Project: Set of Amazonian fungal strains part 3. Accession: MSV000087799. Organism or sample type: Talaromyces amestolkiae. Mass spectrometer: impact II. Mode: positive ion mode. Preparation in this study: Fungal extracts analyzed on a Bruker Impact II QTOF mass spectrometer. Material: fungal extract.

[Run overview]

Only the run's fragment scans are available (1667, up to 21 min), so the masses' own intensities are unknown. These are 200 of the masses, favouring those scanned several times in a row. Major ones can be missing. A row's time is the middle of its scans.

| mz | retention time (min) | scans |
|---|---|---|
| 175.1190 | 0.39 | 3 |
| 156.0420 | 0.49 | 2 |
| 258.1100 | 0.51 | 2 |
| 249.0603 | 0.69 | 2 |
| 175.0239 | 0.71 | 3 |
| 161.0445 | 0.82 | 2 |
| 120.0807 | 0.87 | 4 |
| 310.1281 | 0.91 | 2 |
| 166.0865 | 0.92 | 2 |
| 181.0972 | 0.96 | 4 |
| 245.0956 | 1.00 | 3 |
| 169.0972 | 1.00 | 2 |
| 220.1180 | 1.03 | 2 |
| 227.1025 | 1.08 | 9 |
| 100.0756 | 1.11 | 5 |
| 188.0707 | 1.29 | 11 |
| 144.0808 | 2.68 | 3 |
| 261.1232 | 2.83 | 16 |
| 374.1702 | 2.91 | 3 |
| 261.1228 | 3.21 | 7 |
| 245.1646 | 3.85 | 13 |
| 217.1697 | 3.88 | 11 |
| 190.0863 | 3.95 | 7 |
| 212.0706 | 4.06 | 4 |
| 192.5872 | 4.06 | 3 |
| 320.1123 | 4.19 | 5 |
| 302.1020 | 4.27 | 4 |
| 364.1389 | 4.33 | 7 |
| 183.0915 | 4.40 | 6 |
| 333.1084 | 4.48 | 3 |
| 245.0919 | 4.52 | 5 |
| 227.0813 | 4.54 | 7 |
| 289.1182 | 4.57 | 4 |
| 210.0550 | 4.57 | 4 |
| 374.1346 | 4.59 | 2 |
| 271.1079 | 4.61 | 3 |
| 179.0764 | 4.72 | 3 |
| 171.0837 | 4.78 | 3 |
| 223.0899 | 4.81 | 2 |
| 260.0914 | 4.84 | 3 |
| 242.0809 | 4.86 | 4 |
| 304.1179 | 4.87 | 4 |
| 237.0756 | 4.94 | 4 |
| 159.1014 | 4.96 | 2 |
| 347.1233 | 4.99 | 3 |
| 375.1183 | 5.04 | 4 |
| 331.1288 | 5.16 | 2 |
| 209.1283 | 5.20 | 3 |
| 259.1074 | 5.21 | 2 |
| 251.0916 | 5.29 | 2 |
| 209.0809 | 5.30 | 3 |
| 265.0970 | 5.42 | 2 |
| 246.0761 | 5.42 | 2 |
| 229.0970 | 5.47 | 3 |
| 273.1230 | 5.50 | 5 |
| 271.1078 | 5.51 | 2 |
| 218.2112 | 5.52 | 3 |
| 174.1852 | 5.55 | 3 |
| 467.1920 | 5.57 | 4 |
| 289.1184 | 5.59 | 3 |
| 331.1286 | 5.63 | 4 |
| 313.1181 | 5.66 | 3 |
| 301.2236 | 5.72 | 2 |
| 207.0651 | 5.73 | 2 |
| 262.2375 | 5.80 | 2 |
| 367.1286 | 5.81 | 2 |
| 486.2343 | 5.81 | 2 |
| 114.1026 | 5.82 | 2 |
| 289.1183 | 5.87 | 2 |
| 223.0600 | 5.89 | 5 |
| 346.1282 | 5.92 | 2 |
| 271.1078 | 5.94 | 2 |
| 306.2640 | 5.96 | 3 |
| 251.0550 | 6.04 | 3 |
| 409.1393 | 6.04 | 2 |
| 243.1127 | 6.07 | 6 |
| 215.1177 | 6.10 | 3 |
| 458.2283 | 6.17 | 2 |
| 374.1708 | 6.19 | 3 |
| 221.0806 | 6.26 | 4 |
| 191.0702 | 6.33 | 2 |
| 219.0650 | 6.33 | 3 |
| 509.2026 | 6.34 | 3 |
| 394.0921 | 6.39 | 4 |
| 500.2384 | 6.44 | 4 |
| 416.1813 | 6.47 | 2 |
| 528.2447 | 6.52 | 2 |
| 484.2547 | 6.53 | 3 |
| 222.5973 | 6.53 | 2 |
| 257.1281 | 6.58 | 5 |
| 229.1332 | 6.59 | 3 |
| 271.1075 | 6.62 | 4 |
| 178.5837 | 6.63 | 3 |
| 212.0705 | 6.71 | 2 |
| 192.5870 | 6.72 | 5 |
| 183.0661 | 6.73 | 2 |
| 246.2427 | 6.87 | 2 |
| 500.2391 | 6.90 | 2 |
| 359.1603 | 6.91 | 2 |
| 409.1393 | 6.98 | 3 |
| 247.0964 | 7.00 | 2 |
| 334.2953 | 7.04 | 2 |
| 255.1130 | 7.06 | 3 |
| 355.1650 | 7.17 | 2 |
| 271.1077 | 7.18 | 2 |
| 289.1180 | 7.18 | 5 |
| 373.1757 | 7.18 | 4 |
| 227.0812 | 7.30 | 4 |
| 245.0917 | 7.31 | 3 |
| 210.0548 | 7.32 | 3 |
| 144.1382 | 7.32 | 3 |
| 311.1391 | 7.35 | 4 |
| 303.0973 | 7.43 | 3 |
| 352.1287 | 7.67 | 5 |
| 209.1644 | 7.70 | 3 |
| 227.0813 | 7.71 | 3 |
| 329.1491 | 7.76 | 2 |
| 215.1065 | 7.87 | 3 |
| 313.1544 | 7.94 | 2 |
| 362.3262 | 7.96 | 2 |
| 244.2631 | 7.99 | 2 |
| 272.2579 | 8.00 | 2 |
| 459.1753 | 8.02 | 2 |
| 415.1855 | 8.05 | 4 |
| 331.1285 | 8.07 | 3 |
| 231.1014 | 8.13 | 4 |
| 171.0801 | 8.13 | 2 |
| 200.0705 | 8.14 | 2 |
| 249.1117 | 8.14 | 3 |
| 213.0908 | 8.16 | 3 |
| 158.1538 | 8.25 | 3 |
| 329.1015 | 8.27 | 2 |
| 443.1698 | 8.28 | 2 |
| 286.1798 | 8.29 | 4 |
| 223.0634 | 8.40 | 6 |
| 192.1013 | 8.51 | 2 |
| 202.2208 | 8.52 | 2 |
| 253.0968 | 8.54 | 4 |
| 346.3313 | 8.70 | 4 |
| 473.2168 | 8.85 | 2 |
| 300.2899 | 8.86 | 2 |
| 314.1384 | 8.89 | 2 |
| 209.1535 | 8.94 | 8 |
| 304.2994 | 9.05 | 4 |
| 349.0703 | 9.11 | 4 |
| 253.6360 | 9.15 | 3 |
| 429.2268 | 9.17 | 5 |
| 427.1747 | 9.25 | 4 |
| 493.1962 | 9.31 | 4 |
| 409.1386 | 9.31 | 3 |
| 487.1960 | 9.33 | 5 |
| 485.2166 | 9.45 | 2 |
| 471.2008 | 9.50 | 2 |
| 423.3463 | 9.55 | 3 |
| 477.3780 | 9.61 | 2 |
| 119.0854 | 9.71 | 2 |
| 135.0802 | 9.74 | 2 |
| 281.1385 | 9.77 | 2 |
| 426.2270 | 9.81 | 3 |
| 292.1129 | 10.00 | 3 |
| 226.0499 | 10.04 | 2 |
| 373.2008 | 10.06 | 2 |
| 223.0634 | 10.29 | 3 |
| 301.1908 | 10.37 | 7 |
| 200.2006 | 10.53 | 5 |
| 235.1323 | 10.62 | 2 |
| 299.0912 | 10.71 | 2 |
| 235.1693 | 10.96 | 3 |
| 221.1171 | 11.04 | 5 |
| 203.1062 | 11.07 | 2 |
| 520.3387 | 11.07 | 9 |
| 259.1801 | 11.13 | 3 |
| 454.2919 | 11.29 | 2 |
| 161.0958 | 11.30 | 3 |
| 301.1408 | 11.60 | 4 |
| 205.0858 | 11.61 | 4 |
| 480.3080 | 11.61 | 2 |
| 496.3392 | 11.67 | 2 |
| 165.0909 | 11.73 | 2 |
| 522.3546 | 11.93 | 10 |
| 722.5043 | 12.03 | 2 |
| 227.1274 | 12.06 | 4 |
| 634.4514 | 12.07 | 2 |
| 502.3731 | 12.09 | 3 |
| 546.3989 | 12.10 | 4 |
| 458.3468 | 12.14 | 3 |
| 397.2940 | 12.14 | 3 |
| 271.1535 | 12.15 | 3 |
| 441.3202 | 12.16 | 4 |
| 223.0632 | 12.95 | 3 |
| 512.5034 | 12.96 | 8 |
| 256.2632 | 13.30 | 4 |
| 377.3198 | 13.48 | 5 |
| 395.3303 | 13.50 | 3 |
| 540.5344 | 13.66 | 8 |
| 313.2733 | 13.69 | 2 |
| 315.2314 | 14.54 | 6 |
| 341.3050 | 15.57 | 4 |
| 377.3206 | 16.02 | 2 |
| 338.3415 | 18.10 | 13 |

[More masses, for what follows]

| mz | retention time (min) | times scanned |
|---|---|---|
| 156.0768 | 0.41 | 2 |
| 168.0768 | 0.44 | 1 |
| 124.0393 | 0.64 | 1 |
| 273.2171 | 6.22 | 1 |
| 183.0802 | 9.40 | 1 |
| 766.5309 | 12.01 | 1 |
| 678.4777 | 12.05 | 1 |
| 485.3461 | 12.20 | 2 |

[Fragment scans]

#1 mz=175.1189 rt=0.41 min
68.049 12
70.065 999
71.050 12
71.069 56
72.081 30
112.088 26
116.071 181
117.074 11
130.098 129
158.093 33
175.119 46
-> Likely Arginine, NC(N)=NCCCC(N)C(=O)O (C6H14N4O2, [M+H]+). Likely class: Carboxylic acids and derivatives.
Candidates for C6H14N4O2 [M+H]+, with the chance of each: Arginine, NC(N)=NCCCC(N)C(=O)O (0.85) | none of these (0.15)
Peak formulas, by exact mass: 70.065 C4H8N+ | 116.071 C5H10NO2+ (*CCCC(N)C(=O)O) | 130.098 C5H12N3O+ (CH3NO lost) | 175.119 C6H15N4O2+ precursor

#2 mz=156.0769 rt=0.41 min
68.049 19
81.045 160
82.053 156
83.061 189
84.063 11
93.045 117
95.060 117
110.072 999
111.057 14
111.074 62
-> Neutral formula C6H9N3O2 ([M+H]+); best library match histidine, SMILES NC(Cc1cnc[nH]1)C(=O)O.
Peak formulas, by exact mass: 68.049 C4H6N+ (C2H4N2O2 lost) | 81.045 C4H5N2+ (*Cc1cnc[nH]1) | 83.061 C4H7N2+ (*Cc1cnc[nH]1) | 93.045 C5H5N2+ (CH5NO2 lost) | 95.060 C5H7N2+ (CH3NO2 lost) | 110.072 C5H8N3+ histidine immonium

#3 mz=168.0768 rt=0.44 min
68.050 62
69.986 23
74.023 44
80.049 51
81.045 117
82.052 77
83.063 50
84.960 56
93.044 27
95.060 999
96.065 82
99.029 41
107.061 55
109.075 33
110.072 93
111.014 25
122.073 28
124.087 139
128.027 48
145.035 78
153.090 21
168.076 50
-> Likely Spinacine, O=C(O)C1Cc2[nH]cnc2CN1 (C7H9N3O2, [M+H]+).
Candidates for C7H9N3O2 [M+H]+, with the chance of each: Spinacine, O=C(O)C1Cc2[nH]cnc2CN1 (0.80) | none of these (0.20)
Peak formulas, by exact mass: 68.050 C4H6N+ | 80.049 C5H6N+ (C2H4N2O2 lost) | 81.045 C4H5N2+ (C3H5NO2 lost) | 95.060 C5H7N2+ (C2H3NO2 lost) | 107.061 C6H7N2+ (CH3NO2 lost) | 110.072 C5H8N3+ histidine immonium | 124.087 C6H10N3+ (CO2 lost) | 168.076 C7H10N3O2+ precursor

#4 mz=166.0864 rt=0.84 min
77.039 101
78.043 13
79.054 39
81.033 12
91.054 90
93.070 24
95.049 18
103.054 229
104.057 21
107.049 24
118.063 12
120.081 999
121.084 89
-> Level 2: Phenylalanine | C9H11NO2 | [M+H]+ | NC(Cc1ccccc1)C(=O)O.
Peak formulas, by exact mass: 77.039 C6H5+ phenyl | 79.054 C6H7+ (*c1ccccc1) | 91.054 C7H7+ benzyl/tropylium | 93.070 C7H9+ (*Cc1ccccc1) | 103.054 C8H7+ (CH5NO2 lost) | 107.049 C7H7O+ (C2H5NO lost) | 120.081 C8H10N+ phenylalanine immonium

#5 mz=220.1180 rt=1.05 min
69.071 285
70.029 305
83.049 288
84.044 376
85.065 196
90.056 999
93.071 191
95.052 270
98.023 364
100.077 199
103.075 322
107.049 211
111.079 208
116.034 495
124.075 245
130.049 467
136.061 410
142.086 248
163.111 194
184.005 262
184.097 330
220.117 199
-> Likely pantothenic acid, CC(C)(CO)C(O)C(=O)NCCC(=O)O (C9H17NO5, [M+H]+).
Candidates for C9H17NO5 [M+H]+, with the chance of each: pantothenic acid, CC(C)(CO)C(O)C(=O)NCCC(=O)O (0.78) | CC(C)(CO)C(O)C(=O)OCCC(N)=O (0.04) | none of these (0.18)
Peak formulas, by exact mass: 69.071 C5H9+ | 70.029 C3H4NO+ | 83.049 C5H7O+ | 84.044 C4H6NO+ | 85.065 C5H9O+ | 90.056 C3H8NO2+ | 93.071 C7H9+ | 98.023 C4H4NO2+ | 100.077 C5H10NO+ | 103.075 C5H11O2+ (*C(O)C(C)(C)CO) | 107.049 C7H7O+ | 116.034 C4H6NO3+ (*C(=O)NCCC(=O)O) | 124.075 C7H10NO+ | 136.061 C4H10NO4+ (C5H8O lost) | 142.086 C7H12NO2+ (C2H6O3 lost) | 184.097 C9H14NO3+ (2 H2O lost) | 220.117 C9H18NO5+ precursor

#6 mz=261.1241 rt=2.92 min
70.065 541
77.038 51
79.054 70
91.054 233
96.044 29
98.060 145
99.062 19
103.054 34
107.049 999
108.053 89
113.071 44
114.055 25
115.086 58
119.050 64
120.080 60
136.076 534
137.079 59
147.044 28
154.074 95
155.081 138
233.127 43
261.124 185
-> [M+H]+, C14H16N2O3, O=C1NC(Cc2ccc(O)cc2)C(=O)N2CCCC12, cyclo(tyrosyl-prolyl) [level 2].
Peak formulas, by exact mass: 70.065 C4H8N+ pyrrolinium (proline/pyrrolidine immonium) | 79.054 C6H7+ | 91.054 C7H7+ benzyl/tropylium | 98.060 C5H8NO+ | 107.049 C7H7O+ hydroxybenzyl | 113.071 C5H9N2O+ | 114.055 C5H8NO2+ | 119.050 C8H7O+ | 136.076 C8H10NO+ tyrosine immonium | 147.044 C9H7O2+ | 155.081 C7H11N2O2+ (*C1NC(=O)C2CCCN2C1=O) | 233.127 C13H17N2O2+ (CO lost) | 261.124 C14H17N2O3+ precursor

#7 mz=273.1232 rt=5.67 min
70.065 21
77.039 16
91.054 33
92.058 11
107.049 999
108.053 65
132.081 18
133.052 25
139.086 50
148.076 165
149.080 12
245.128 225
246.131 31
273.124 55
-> [M+H]+, C15H16N2O3, CN1C(=O)C2CCCN2C(=O)C1=Cc1ccc(O)cc1, 3-[(4-hydroxyphenyl)methylidene]-2-methyl-6,7,8,8a-tetrahydropyrrolo[1,2-a]pyrazine-1,4-dione [level 2].
Peak formulas, by exact mass: 107.049 C7H7O+ | 139.086 C7H11N2O+ | 148.076 C9H10NO+ | 245.128 C14H17N2O2+ (CO lost) | 273.124 C15H17N2O3+ precursor

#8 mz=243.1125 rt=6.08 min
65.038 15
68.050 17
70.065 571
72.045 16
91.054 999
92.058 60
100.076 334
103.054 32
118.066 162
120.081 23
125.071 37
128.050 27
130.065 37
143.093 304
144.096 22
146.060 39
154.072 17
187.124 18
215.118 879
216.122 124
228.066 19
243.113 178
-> [M+H]+ of C14H14N2O2; best candidate, uncertain: O=C1NC(=Cc2ccccc2)C(=O)N2CCCC12.
Candidates for C14H14N2O2 [M+H]+, with the chance of each: O=C1NC(=Cc2ccccc2)C(=O)N2CCCC12 (0.63) | none of these (0.37)
Peak formulas, by exact mass: 70.065 C4H8N+ | 91.054 C7H7+ | 100.076 C5H10NO+ | 118.066 C8H8N+ | 215.118 C13H15N2O+ (CO lost) | 243.113 C14H15N2O2+ precursor

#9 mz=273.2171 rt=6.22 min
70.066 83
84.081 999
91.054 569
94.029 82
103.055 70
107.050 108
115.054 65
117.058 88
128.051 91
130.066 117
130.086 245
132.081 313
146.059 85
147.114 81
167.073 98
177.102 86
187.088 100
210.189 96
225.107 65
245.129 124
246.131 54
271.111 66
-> [M+H]+ of C14H28N2O3; probably Lys-C8:0, CCCCCCCC(=O)NC(CCCCN)C(=O)O or a near isomer.
Candidates for C14H28N2O3 [M+H]+, with the chance of each: Lys-C8:0, CCCCCCCC(=O)NC(CCCCN)C(=O)O (0.32) | N(6)-(Octanoyl)lysine, CCCCCCCC(=O)NCCCCC(N)C(=O)O (0.11) | CC(C)CCCCC(=O)NC(CCCCN)C(=O)O (in silico) (0.03) | none of these (0.54)
Peak formulas, by exact mass: 70.066 C4H8N+ | 84.081 C5H10N+ | 91.054 C7H7+ | 94.029 C5H4NO+ | 103.055 C8H7+ | 107.050 C7H7O+ | 115.054 C9H7+ | 130.066 C9H8N+ | 130.086 C6H12NO2+ | 132.081 C9H10N+ | 147.114 C6H15N2O2+

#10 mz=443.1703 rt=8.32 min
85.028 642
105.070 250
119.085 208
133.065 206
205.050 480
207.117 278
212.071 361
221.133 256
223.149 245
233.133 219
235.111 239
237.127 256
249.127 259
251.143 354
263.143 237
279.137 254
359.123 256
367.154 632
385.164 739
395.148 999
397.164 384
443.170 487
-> [M+H]+ of C24H26O8. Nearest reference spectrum berkeleyacetal C, CC1OC2OC(=O)C3(C)CC4C5(CO5)C5=CC(=O)OC(C)(C)C5=CC(=O)C4(C)C(C1=O)C23; the fit is partial, so an isomer is as likely.
Peak formulas, by exact mass: 119.085 C9H11+ | 207.117 C16H15+ | 221.133 C17H17+ | 223.149 C17H19+ | 233.133 C18H17+ | 235.111 C17H15O+ | 237.127 C17H17O+ | 249.127 C18H17O+ | 251.143 C18H19O+ | 263.143 C19H19O+ | 279.137 C19H19O2+ | 367.154 C22H23O5+ (C2H4O3 lost) | 385.164 C22H25O6+ (C2H2O2 lost) | 395.148 C23H23O6+ (CH4O2 lost) | 397.164 C23H25O6+ (CH2O2 lost) | 443.170 C24H27O8+ precursor

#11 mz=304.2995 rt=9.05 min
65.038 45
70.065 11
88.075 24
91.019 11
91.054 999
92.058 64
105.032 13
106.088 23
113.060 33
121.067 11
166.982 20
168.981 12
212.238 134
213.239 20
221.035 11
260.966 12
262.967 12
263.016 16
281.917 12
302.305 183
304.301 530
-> [M]+ of C21H38N: Benzododecinium, CCCCCCCCCCCC[N+](C)(C)Cc1ccccc1, or an isomer much like it. This scan alone may not settle the call.
Peak formulas, by exact mass: 65.038 C5H5+ | 91.054 C7H7+ | 212.238 C14H30N+ (C7H8 lost) | 304.301 C21H38N+ precursor

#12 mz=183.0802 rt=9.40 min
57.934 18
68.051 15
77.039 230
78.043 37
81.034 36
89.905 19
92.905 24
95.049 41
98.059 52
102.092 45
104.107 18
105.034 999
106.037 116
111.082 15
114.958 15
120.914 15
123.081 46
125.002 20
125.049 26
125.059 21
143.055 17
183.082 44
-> Likely Benzophenone, O=C(c1ccccc1)c1ccccc1 (C13H10O, [M+H]+).
Candidates for C13H10O [M+H]+, with the chance of each: Benzophenone, O=C(c1ccccc1)c1ccccc1 (0.83) | none of these (0.17)
Peak formulas, by exact mass: 77.039 C6H5+ phenyl | 95.049 C6H7O+ (C7H4 lost) | 105.034 C7H5O+ benzoyl | 183.082 C13H11O+ precursor

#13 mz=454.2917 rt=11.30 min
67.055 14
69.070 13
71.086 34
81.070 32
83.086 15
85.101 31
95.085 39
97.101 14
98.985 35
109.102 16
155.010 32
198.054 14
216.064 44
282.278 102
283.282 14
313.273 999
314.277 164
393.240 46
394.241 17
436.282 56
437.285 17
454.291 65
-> Lipid: LPE 16:0 (C21H44NO7P, [M+H]+). The spectrum gives chain length, not branching or attachment site.
Peak formulas, by exact mass: 282.278 C18H36NO+ | 313.273 C19H37O3+ | 393.240 C19H38O6P+ (C2H7NO lost) | 436.282 C21H43NO6P+ (H2O lost) | 454.291 C21H45NO7P+ precursor

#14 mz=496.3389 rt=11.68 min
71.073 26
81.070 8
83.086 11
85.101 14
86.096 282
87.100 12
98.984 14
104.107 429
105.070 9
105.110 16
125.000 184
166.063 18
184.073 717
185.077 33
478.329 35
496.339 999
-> [M+H]+ of LPC 16:0, C24H50NO7P (rule-based lipid annotation).
Peak formulas, by exact mass: 86.096 C5H12N+ | 104.107 C5H14NO+ | 125.000 C2H6O4P+ | 184.073 C5H15NO4P+ | 478.329 C24H49NO6P+ (H2O lost) | 496.339 C24H51NO7P+ precursor

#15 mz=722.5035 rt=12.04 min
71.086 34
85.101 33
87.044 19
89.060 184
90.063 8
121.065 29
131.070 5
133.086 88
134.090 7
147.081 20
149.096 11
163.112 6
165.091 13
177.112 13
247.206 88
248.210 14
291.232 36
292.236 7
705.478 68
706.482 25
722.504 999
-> Tentatively CCCCCCCCCc1ccc(OCCOCCOCCOCCOCCOCCOCCOCCOCCOCCOCCO)cc1 or a related isomer (C37H68O12, [M+NH4]+).
Candidates for C37H68O12 [M+NH4]+, with the chance of each: CCCCCCCCCc1ccc(OCCOCCOCCOCCOCCOCCOCCOCCOCCOCCOCCO)cc1 (0.37) | CCCCCCC(C)(C)c1ccc(OCCOCCOCCOCCOCCOCCOCCOCCOCCOCCOCCO)cc1 (0.11) | CCC(C)CCC(CC)c1ccc(OCCOCCOCCOCCOCCOCCOCCOCCOCCOCCOCCO)cc1 (0.06) | none of these (0.46)
Peak formulas, by exact mass: 71.086 C5H11+ | 85.101 C6H13+ | 87.044 C4H7O2+ | 89.060 C4H9O2+ | 121.065 C8H9O+ | 133.086 C6H13O3+ | 147.081 C10H11O+ | 149.096 C10H13O+ | 165.091 C10H13O2+ | 177.112 C8H17O4+ | 247.206 C17H27O+ | 291.232 C19H31O2+ | 705.478 C37H69O12+ (NH3 lost) | 722.504 C37H72NO12+ precursor

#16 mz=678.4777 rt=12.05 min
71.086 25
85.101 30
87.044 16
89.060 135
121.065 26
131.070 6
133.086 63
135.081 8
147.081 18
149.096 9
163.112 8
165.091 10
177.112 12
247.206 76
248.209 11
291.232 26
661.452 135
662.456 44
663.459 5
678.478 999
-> Tentatively CCCCCCCCCc1ccc(OCCOCCOCCOCCOCCOCCOCCOCCOCCOCCO)cc1 or a related isomer (C35H64O11, [M+NH4]+).
Candidates for C35H64O11 [M+NH4]+, with the chance of each: CCCCCCCCCc1ccc(OCCOCCOCCOCCOCCOCCOCCOCCOCCOCCO)cc1 (0.17) | CCCCCCC(C)(C)c1ccc(OCCOCCOCCOCCOCCOCCOCCOCCOCCOCCO)cc1 (0.14) | CC(C)CC(C)CC(C)c1ccc(OCCOCCOCCOCCOCCOCCOCCOCCOCCOCCO)cc1 (0.06) | none of these (0.63)
Peak formulas, by exact mass: 71.086 C5H11+ | 85.101 C6H13+ | 87.044 C4H7O2+ | 89.060 C4H9O2+ | 121.065 C8H9O+ | 131.070 C6H11O3+ | 133.086 C6H13O3+ | 135.081 C9H11O+ | 147.081 C10H11O+ | 149.096 C10H13O+ | 163.112 C11H15O+ | 165.091 C10H13O2+ | 177.112 C8H17O4+ | 247.206 C17H27O+ | 291.232 C19H31O2+ | 661.452 C35H65O11+ (NH3 lost) | 678.478 C35H68NO11+ precursor

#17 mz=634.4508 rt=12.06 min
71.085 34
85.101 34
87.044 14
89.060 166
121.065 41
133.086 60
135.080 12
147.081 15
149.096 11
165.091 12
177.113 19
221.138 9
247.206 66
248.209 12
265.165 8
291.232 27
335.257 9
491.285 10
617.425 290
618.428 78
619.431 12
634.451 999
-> [M+NH4]+ of C33H60O10. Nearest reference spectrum Nonoxynol-9, CCCCCCCCCc1ccc(OCCOCCOCCOCCOCCOCCOCCOCCOCCO)cc1; the fit is partial, so an isomer is as likely.
Peak formulas, by exact mass: 71.085 C5H11+ | 85.101 C6H13+ | 87.044 C4H7O2+ | 89.060 C4H9O2+ | 121.065 C8H9O+ | 133.086 C6H13O3+ | 135.080 C9H11O+ | 147.081 C10H11O+ | 149.096 C10H13O+ | 165.091 C10H13O2+ | 177.113 C8H17O4+ | 221.138 C10H21O5+ | 247.206 C17H27O+ | 291.232 C19H31O2+ | 335.257 C21H35O3+ | 491.285 C24H43O10+ | 617.425 C33H61O10+ (NH3 lost) | 634.451 C33H64NO10+ precursor

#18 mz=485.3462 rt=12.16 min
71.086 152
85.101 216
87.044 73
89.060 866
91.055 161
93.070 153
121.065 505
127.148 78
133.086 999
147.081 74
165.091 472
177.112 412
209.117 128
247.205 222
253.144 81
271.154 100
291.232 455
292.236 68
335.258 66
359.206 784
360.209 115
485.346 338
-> Tentatively CCCCCCCCCc1ccc(OCCOCCOCCOCCOCCOCCO)cc1 or a related isomer (C27H48O7, [M+H]+). Likely class: Benzene and substituted derivatives.
Candidates for C27H48O7 [M+H]+, with the chance of each: CCCCCCCCCc1ccc(OCCOCCOCCOCCOCCOCCO)cc1 (0.12) | CCCCCCC(C)(C)c1ccc(OCCOCCOCCOCCOCCOCCO)cc1 (0.12) | none of these (0.76)
Peak formulas, by exact mass: 71.086 C5H11+ | 85.101 C6H13+ | 87.044 C4H7O2+ | 91.055 C7H7+ | 93.070 C7H9+ | 121.065 C8H9O+ | 127.148 C9H19+ | 147.081 C10H11O+ | 165.091 C10H13O2+ | 209.117 C12H17O3+ | 247.205 C17H27O+ | 253.144 C14H21O4+ | 271.154 C14H23O5+ | 291.232 C19H31O2+ | 335.258 C21H35O3+ | 359.206 C18H31O7+ | 485.346 C27H49O7+ precursor

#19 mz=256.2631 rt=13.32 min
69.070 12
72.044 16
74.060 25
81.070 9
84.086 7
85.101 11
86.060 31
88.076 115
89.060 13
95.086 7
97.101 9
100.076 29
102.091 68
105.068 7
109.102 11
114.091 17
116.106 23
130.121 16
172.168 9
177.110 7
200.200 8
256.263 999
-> Level 3: C16H33NO | [M+H]+ | Palmitamide or isomer | CCCCCCCCCCCCCCCC(N)=O In shorthand, FA 16:0 amide. Branching and double-bond position are not determined by this spectrum.
Peak formulas, by exact mass: 69.070 C5H9+ | 74.060 C3H8NO+ | 81.070 C6H9+ | 85.101 C6H13+ | 86.060 C4H8NO+ | 88.076 C4H10NO+ | 95.086 C7H11+ | 97.101 C7H13+ | 100.076 C5H10NO+ | 102.091 C5H12NO+ | 109.102 C8H13+ | 116.106 C6H14NO+ | 256.263 C16H34NO+ precursor

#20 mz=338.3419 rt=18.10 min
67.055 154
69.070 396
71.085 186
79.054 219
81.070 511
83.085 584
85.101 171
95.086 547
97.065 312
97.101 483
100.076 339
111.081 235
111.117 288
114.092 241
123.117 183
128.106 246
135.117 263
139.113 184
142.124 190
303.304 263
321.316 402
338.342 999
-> Lipid FA 22:1 amide (C22H43NO, [M+H]+), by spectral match.
Peak formulas, by exact mass: 67.055 C5H7+ | 69.070 C5H9+ | 71.085 C5H11+ | 81.070 C6H9+ | 83.085 C6H11+ | 85.101 C6H13+ | 95.086 C7H11+ | 97.065 C6H9O+ | 97.101 C7H13+ | 100.076 C5H10NO+ | 111.081 C7H11O+ | 111.117 C8H15+ | 114.092 C6H12NO+ | 123.117 C9H15+ | 128.106 C7H14NO+ | 135.117 C10H15+ | 142.124 C8H16NO+ | 303.304 C22H39+ (H2O + NH3 lost) | 321.316 C22H41O+ (NH3 lost) | 338.342 C22H44NO+ precursor

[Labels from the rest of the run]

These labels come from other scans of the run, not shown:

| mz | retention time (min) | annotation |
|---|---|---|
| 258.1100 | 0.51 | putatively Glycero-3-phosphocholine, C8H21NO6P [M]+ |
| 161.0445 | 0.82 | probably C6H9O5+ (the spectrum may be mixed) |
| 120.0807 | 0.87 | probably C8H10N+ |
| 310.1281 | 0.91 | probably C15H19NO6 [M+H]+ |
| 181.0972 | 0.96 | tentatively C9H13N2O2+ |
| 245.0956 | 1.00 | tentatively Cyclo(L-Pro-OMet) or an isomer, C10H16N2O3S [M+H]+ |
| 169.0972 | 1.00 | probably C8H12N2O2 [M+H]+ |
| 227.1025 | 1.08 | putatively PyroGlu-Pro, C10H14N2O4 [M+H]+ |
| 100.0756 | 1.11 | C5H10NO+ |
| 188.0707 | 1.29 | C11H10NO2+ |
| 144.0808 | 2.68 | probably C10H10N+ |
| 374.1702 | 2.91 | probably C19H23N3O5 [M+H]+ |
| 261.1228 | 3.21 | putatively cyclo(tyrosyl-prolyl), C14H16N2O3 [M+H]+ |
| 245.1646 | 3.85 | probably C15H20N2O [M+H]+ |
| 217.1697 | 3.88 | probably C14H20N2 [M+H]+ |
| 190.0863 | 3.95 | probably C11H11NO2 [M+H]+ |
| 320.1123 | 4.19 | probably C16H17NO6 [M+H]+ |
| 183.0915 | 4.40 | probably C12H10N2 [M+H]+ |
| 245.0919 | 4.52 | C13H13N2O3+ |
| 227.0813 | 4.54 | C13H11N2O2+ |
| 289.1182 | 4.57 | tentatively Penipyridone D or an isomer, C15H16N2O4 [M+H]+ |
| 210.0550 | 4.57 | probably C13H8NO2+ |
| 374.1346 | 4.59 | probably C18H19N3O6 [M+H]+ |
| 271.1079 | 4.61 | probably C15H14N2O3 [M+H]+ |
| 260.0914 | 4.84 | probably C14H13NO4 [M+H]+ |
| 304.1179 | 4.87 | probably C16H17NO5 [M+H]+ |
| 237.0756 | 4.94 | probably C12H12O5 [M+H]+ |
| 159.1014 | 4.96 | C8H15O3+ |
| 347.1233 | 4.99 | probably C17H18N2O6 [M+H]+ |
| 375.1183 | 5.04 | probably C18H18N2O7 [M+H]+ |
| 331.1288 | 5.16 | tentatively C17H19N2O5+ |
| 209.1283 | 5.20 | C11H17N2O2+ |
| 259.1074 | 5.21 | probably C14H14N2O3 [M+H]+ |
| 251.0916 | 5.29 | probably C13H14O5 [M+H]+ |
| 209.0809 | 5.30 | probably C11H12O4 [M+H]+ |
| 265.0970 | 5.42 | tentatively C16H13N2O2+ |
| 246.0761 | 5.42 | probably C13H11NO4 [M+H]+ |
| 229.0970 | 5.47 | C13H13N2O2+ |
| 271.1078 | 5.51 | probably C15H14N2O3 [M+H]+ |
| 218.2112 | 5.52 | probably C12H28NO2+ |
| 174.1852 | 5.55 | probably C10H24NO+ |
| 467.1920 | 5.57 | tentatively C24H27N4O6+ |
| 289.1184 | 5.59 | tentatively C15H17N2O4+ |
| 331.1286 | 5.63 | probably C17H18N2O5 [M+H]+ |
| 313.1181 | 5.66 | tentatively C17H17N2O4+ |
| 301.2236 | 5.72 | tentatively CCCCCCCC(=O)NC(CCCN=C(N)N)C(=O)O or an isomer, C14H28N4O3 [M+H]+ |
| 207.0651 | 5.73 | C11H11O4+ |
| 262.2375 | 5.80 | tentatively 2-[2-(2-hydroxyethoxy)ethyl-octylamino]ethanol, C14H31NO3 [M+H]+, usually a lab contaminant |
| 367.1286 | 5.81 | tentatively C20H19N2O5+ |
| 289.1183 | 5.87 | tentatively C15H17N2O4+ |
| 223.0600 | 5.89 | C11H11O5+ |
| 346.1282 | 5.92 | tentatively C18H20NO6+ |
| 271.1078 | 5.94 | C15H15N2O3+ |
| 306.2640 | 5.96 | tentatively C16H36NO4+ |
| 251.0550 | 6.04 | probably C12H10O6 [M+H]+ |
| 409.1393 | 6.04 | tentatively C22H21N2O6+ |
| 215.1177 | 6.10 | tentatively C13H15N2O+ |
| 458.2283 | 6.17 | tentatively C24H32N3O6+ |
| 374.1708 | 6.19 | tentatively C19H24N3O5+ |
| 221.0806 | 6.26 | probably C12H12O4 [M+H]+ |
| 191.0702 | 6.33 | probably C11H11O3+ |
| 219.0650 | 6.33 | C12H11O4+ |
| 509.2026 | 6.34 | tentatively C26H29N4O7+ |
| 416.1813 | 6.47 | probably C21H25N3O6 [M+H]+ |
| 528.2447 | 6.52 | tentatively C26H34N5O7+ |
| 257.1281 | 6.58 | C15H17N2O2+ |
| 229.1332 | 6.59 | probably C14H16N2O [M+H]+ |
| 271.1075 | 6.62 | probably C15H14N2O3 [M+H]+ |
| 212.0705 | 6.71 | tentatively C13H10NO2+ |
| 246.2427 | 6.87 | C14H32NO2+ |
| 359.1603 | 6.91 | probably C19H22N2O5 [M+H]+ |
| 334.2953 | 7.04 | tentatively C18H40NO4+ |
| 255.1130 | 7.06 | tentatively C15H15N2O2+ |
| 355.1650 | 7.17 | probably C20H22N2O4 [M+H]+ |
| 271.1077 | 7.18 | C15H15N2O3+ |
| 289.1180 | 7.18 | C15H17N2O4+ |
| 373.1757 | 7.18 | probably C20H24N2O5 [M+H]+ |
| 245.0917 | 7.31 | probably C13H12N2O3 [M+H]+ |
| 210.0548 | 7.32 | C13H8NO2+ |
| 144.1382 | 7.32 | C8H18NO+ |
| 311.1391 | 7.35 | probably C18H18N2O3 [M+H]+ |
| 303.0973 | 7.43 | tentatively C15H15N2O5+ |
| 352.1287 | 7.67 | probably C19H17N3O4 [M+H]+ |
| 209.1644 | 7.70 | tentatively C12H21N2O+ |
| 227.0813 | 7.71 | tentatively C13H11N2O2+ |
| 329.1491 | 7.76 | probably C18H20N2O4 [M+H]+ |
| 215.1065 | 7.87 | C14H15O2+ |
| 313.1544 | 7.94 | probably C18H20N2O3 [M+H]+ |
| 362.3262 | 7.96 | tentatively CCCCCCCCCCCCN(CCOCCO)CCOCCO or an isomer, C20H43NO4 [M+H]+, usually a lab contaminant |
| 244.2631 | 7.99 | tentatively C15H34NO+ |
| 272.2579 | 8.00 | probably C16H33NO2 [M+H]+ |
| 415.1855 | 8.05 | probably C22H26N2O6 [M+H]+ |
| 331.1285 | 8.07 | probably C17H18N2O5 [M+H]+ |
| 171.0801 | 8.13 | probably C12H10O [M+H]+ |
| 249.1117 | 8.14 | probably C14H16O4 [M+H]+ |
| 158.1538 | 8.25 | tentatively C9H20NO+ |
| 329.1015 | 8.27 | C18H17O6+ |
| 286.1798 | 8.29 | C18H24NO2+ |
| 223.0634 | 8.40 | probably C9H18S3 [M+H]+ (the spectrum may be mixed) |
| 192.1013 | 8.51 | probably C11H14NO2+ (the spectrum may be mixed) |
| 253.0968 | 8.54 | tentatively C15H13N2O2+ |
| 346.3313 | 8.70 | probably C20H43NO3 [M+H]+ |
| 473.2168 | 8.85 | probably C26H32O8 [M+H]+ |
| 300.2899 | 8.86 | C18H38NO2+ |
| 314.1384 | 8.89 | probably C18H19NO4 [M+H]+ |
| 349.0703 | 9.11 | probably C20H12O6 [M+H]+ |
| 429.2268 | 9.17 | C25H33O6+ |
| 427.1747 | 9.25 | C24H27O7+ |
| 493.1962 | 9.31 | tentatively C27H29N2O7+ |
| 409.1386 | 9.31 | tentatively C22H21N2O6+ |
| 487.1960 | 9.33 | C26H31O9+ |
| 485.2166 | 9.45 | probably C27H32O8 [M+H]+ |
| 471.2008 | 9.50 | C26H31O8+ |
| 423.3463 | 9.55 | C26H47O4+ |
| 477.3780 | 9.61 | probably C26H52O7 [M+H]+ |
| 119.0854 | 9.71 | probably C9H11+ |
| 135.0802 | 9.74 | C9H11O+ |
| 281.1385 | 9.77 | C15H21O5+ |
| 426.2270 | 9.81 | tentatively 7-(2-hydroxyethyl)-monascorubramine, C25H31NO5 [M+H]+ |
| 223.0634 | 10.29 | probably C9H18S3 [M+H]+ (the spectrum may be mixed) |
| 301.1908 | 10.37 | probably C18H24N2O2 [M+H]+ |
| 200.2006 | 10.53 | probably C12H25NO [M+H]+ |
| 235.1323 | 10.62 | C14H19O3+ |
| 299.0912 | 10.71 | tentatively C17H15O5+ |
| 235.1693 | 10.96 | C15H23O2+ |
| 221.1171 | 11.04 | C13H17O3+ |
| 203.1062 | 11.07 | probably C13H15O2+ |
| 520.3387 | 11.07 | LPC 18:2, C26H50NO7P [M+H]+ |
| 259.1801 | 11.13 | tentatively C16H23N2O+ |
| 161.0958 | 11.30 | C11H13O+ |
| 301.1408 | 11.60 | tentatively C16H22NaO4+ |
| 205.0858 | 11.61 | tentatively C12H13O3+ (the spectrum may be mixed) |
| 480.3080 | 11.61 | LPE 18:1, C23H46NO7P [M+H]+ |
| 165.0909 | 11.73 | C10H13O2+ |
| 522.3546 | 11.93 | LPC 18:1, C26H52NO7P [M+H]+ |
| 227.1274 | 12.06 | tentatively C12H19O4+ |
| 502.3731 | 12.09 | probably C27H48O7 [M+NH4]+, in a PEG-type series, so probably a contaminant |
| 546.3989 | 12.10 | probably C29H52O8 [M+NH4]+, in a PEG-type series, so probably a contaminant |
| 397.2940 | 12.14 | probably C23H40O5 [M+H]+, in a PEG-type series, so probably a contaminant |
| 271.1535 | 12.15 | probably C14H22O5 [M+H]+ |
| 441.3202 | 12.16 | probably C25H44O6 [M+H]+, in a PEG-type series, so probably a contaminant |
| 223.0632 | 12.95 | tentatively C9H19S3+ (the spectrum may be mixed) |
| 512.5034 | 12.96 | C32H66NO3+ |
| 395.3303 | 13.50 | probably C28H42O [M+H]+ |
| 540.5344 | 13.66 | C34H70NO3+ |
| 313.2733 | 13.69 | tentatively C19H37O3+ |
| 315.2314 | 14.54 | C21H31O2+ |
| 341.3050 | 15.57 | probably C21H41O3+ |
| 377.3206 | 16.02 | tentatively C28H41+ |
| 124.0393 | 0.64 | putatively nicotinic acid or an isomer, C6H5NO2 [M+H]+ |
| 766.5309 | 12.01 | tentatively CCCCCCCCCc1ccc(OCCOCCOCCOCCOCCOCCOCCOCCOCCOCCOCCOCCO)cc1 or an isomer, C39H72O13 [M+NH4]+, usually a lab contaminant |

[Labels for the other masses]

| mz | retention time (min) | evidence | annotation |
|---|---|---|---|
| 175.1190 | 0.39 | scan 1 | likely Arginine, C6H14N4O2 [M+H]+ |
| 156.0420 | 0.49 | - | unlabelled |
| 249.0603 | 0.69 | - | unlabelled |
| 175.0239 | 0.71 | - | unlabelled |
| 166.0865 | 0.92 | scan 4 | putatively Phenylalanine, C9H11NO2 [M+H]+ |
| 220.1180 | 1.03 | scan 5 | likely pantothenic acid, C9H17NO5 [M+H]+ |
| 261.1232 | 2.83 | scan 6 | putatively cyclo(tyrosyl-prolyl), C14H16N2O3 [M+H]+ |
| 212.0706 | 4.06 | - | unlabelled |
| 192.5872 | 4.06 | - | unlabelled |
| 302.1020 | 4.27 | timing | probably [M+H-H2O]+ of the molecule that gives 320.1123 (C16H17NO6) |
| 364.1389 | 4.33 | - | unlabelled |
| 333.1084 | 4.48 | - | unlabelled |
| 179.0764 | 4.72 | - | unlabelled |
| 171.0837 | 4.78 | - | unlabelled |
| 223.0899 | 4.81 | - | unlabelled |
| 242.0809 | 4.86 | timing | probably [M+H-H2O]+ of the molecule that gives 260.0914 (C14H13NO4) |
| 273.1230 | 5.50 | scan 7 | putatively 3-[(4-hydroxyphenyl)methylidene]-2-methyl-6,7,8,8a-tetrahydropyrrolo[1,2-a]pyrazine-1,4-dione, C15H16N2O3 [M+H]+ |
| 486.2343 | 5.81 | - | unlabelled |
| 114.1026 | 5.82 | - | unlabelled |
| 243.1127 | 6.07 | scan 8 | tentatively O=C1NC(=Cc2ccccc2)C(=O)N2CCCC12, C14H14N2O2 [M+H]+ |
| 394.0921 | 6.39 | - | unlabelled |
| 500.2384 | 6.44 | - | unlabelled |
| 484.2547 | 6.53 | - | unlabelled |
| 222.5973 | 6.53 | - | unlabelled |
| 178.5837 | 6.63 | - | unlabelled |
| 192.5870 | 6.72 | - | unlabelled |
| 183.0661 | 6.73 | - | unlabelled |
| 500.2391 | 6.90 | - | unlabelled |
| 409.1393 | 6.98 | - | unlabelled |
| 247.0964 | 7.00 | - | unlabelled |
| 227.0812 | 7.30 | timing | probably [M+H-H2O]+ of the molecule that gives 245.0917 (C13H12N2O3) |
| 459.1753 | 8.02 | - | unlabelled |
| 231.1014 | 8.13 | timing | probably [M+H-H2O]+ of the molecule that gives 249.1117 (C14H16O4) |
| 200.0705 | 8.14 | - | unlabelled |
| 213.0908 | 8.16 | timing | probably [M+H-2H2O]+ of the molecule that gives 249.1117 (C14H16O4) |
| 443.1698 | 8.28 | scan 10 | tentatively berkeleyacetal C or an isomer, C24H26O8 [M+H]+ |
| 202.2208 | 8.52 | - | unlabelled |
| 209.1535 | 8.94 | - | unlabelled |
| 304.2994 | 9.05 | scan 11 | likely Benzododecinium or an isomer, C21H38N [M]+, usually a lab contaminant |
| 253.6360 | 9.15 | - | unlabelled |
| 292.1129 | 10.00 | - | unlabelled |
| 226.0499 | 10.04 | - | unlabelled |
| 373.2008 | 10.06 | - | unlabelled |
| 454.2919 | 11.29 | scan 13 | LPE 16:0, C21H44NO7P [M+H]+ |
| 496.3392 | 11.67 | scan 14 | LPC 16:0, C24H50NO7P [M+H]+ |
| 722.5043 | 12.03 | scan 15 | tentatively CCCCCCCCCc1ccc(OCCOCCOCCOCCOCCOCCOCCOCCOCCOCCOCCO)cc1 or an isomer, C37H68O12 [M+NH4]+, usually a lab contaminant |
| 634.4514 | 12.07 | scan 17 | tentatively Nonoxynol-9 or an isomer, C33H60O10 [M+NH4]+, usually a lab contaminant |
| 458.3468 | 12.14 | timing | probably [M+NH4]+ of the molecule that gives 441.3202 (C25H44O6), in a PEG-type series, so probably a contaminant |
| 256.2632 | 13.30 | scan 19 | tentatively Palmitamide or an isomer, C16H33NO [M+H]+, usually a lab contaminant |
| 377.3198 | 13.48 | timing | probably [M+H-H2O]+ of the molecule that gives 395.3303 (C28H42O) |
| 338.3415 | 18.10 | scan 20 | putatively FA 22:1 amide, C22H43NO [M+H]+, usually a lab contaminant |
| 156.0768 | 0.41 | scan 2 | putatively histidine, C6H9N3O2 [M+H]+ |
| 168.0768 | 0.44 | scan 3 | likely Spinacine, C7H9N3O2 [M+H]+ |
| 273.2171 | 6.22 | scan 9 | likely Lys-C8:0 or an isomer, C14H28N2O3 [M+H]+ |
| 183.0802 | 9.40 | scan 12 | likely Benzophenone, C13H10O [M+H]+, usually a lab contaminant |
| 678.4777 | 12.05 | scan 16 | tentatively CCCCCCCCCc1ccc(OCCOCCOCCOCCOCCOCCOCCOCCOCCOCCO)cc1 or an isomer, C35H64O11 [M+NH4]+, usually a lab contaminant |
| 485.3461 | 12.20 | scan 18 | tentatively CCCCCCCCCc1ccc(OCCOCCOCCOCCOCCOCCO)cc1 or an isomer, C27H48O7 [M+H]+, usually a lab contaminant |

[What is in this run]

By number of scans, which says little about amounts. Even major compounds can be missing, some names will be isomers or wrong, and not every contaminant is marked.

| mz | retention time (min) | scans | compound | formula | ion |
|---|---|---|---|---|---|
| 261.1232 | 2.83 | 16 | putatively cyclo(tyrosyl-prolyl) | C14H16N2O3 | [M+H]+ |
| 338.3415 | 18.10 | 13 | putatively FA 22:1 amide, usually a lab contaminant | C22H43NO | [M+H]+ |
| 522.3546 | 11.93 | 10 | LPC 18:1 | C26H52NO7P | [M+H]+ |
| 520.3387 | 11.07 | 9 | LPC 18:2 | C26H50NO7P | [M+H]+ |
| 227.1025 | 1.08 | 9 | putatively PyroGlu-Pro | C10H14N2O4 | [M+H]+ |
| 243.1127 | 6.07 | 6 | tentatively O=C1NC(=Cc2ccccc2)C(=O)N2CCCC12 | C14H14N2O2 | [M+H]+ |
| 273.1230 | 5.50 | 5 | putatively 3-[(4-hydroxyphenyl)methylidene]-2-methyl-6,7,8,8a-tetrahydropyrrolo[1,2-a]pyrazine-1,4-dione | C15H16N2O3 | [M+H]+ |
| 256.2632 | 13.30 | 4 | tentatively Palmitamide or an isomer, usually a lab contaminant | C16H33NO | [M+H]+ |
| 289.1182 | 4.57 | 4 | tentatively Penipyridone D or an isomer | C15H16N2O4 | [M+H]+ |
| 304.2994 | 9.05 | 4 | likely Benzododecinium or an isomer, usually a lab contaminant | C21H38N | [M]+ |
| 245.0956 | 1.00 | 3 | tentatively Cyclo(L-Pro-OMet) or an isomer | C10H16N2O3S | [M+H]+ |
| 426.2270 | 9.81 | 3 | tentatively 7-(2-hydroxyethyl)-monascorubramine | C25H31NO5 | [M+H]+ |
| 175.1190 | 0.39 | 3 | likely Arginine | C6H14N4O2 | [M+H]+ |
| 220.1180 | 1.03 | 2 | likely pantothenic acid | C9H17NO5 | [M+H]+ |
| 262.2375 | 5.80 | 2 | tentatively 2-[2-(2-hydroxyethoxy)ethyl-octylamino]ethanol, usually a lab contaminant | C14H31NO3 | [M+H]+ |
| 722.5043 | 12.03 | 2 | tentatively CCCCCCCCCc1ccc(OCCOCCOCCOCCOCCOCCOCCOCCOCCOCCOCCO)cc1 or an isomer, usually a lab contaminant | C37H68O12 | [M+NH4]+ |
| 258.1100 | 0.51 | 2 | putatively Glycero-3-phosphocholine | C8H21NO6P | [M]+ |
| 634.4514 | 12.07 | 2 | tentatively Nonoxynol-9 or an isomer, usually a lab contaminant | C33H60O10 | [M+NH4]+ |
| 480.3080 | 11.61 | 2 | LPE 18:1 | C23H46NO7P | [M+H]+ |
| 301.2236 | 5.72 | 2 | tentatively CCCCCCCC(=O)NC(CCCN=C(N)N)C(=O)O or an isomer | C14H28N4O3 | [M+H]+ |
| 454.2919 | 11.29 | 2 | LPE 16:0 | C21H44NO7P | [M+H]+ |
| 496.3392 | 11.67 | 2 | LPC 16:0 | C24H50NO7P | [M+H]+ |
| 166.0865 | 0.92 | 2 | putatively Phenylalanine | C9H11NO2 | [M+H]+ |
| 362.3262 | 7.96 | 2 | tentatively CCCCCCCCCCCCN(CCOCCO)CCOCCO or an isomer, usually a lab contaminant | C20H43NO4 | [M+H]+ |
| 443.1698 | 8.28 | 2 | tentatively berkeleyacetal C or an isomer | C24H26O8 | [M+H]+ |
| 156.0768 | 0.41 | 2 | putatively histidine | C6H9N3O2 | [M+H]+ |
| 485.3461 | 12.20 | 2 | tentatively CCCCCCCCCc1ccc(OCCOCCOCCOCCOCCOCCO)cc1 or an isomer, usually a lab contaminant | C27H48O7 | [M+H]+ |
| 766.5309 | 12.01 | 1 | tentatively CCCCCCCCCc1ccc(OCCOCCOCCOCCOCCOCCOCCOCCOCCOCCOCCOCCO)cc1 or an isomer, usually a lab contaminant | C39H72O13 | [M+NH4]+ |
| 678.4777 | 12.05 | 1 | tentatively CCCCCCCCCc1ccc(OCCOCCOCCOCCOCCOCCOCCOCCOCCOCCO)cc1 or an isomer, usually a lab contaminant | C35H64O11 | [M+NH4]+ |
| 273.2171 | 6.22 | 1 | likely Lys-C8:0 or an isomer | C14H28N2O3 | [M+H]+ |
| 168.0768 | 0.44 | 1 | likely Spinacine | C7H9N3O2 | [M+H]+ |
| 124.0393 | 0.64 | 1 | putatively nicotinic acid or an isomer | C6H5NO2 | [M+H]+ |
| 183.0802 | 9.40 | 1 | likely Benzophenone, usually a lab contaminant | C13H10O | [M+H]+ |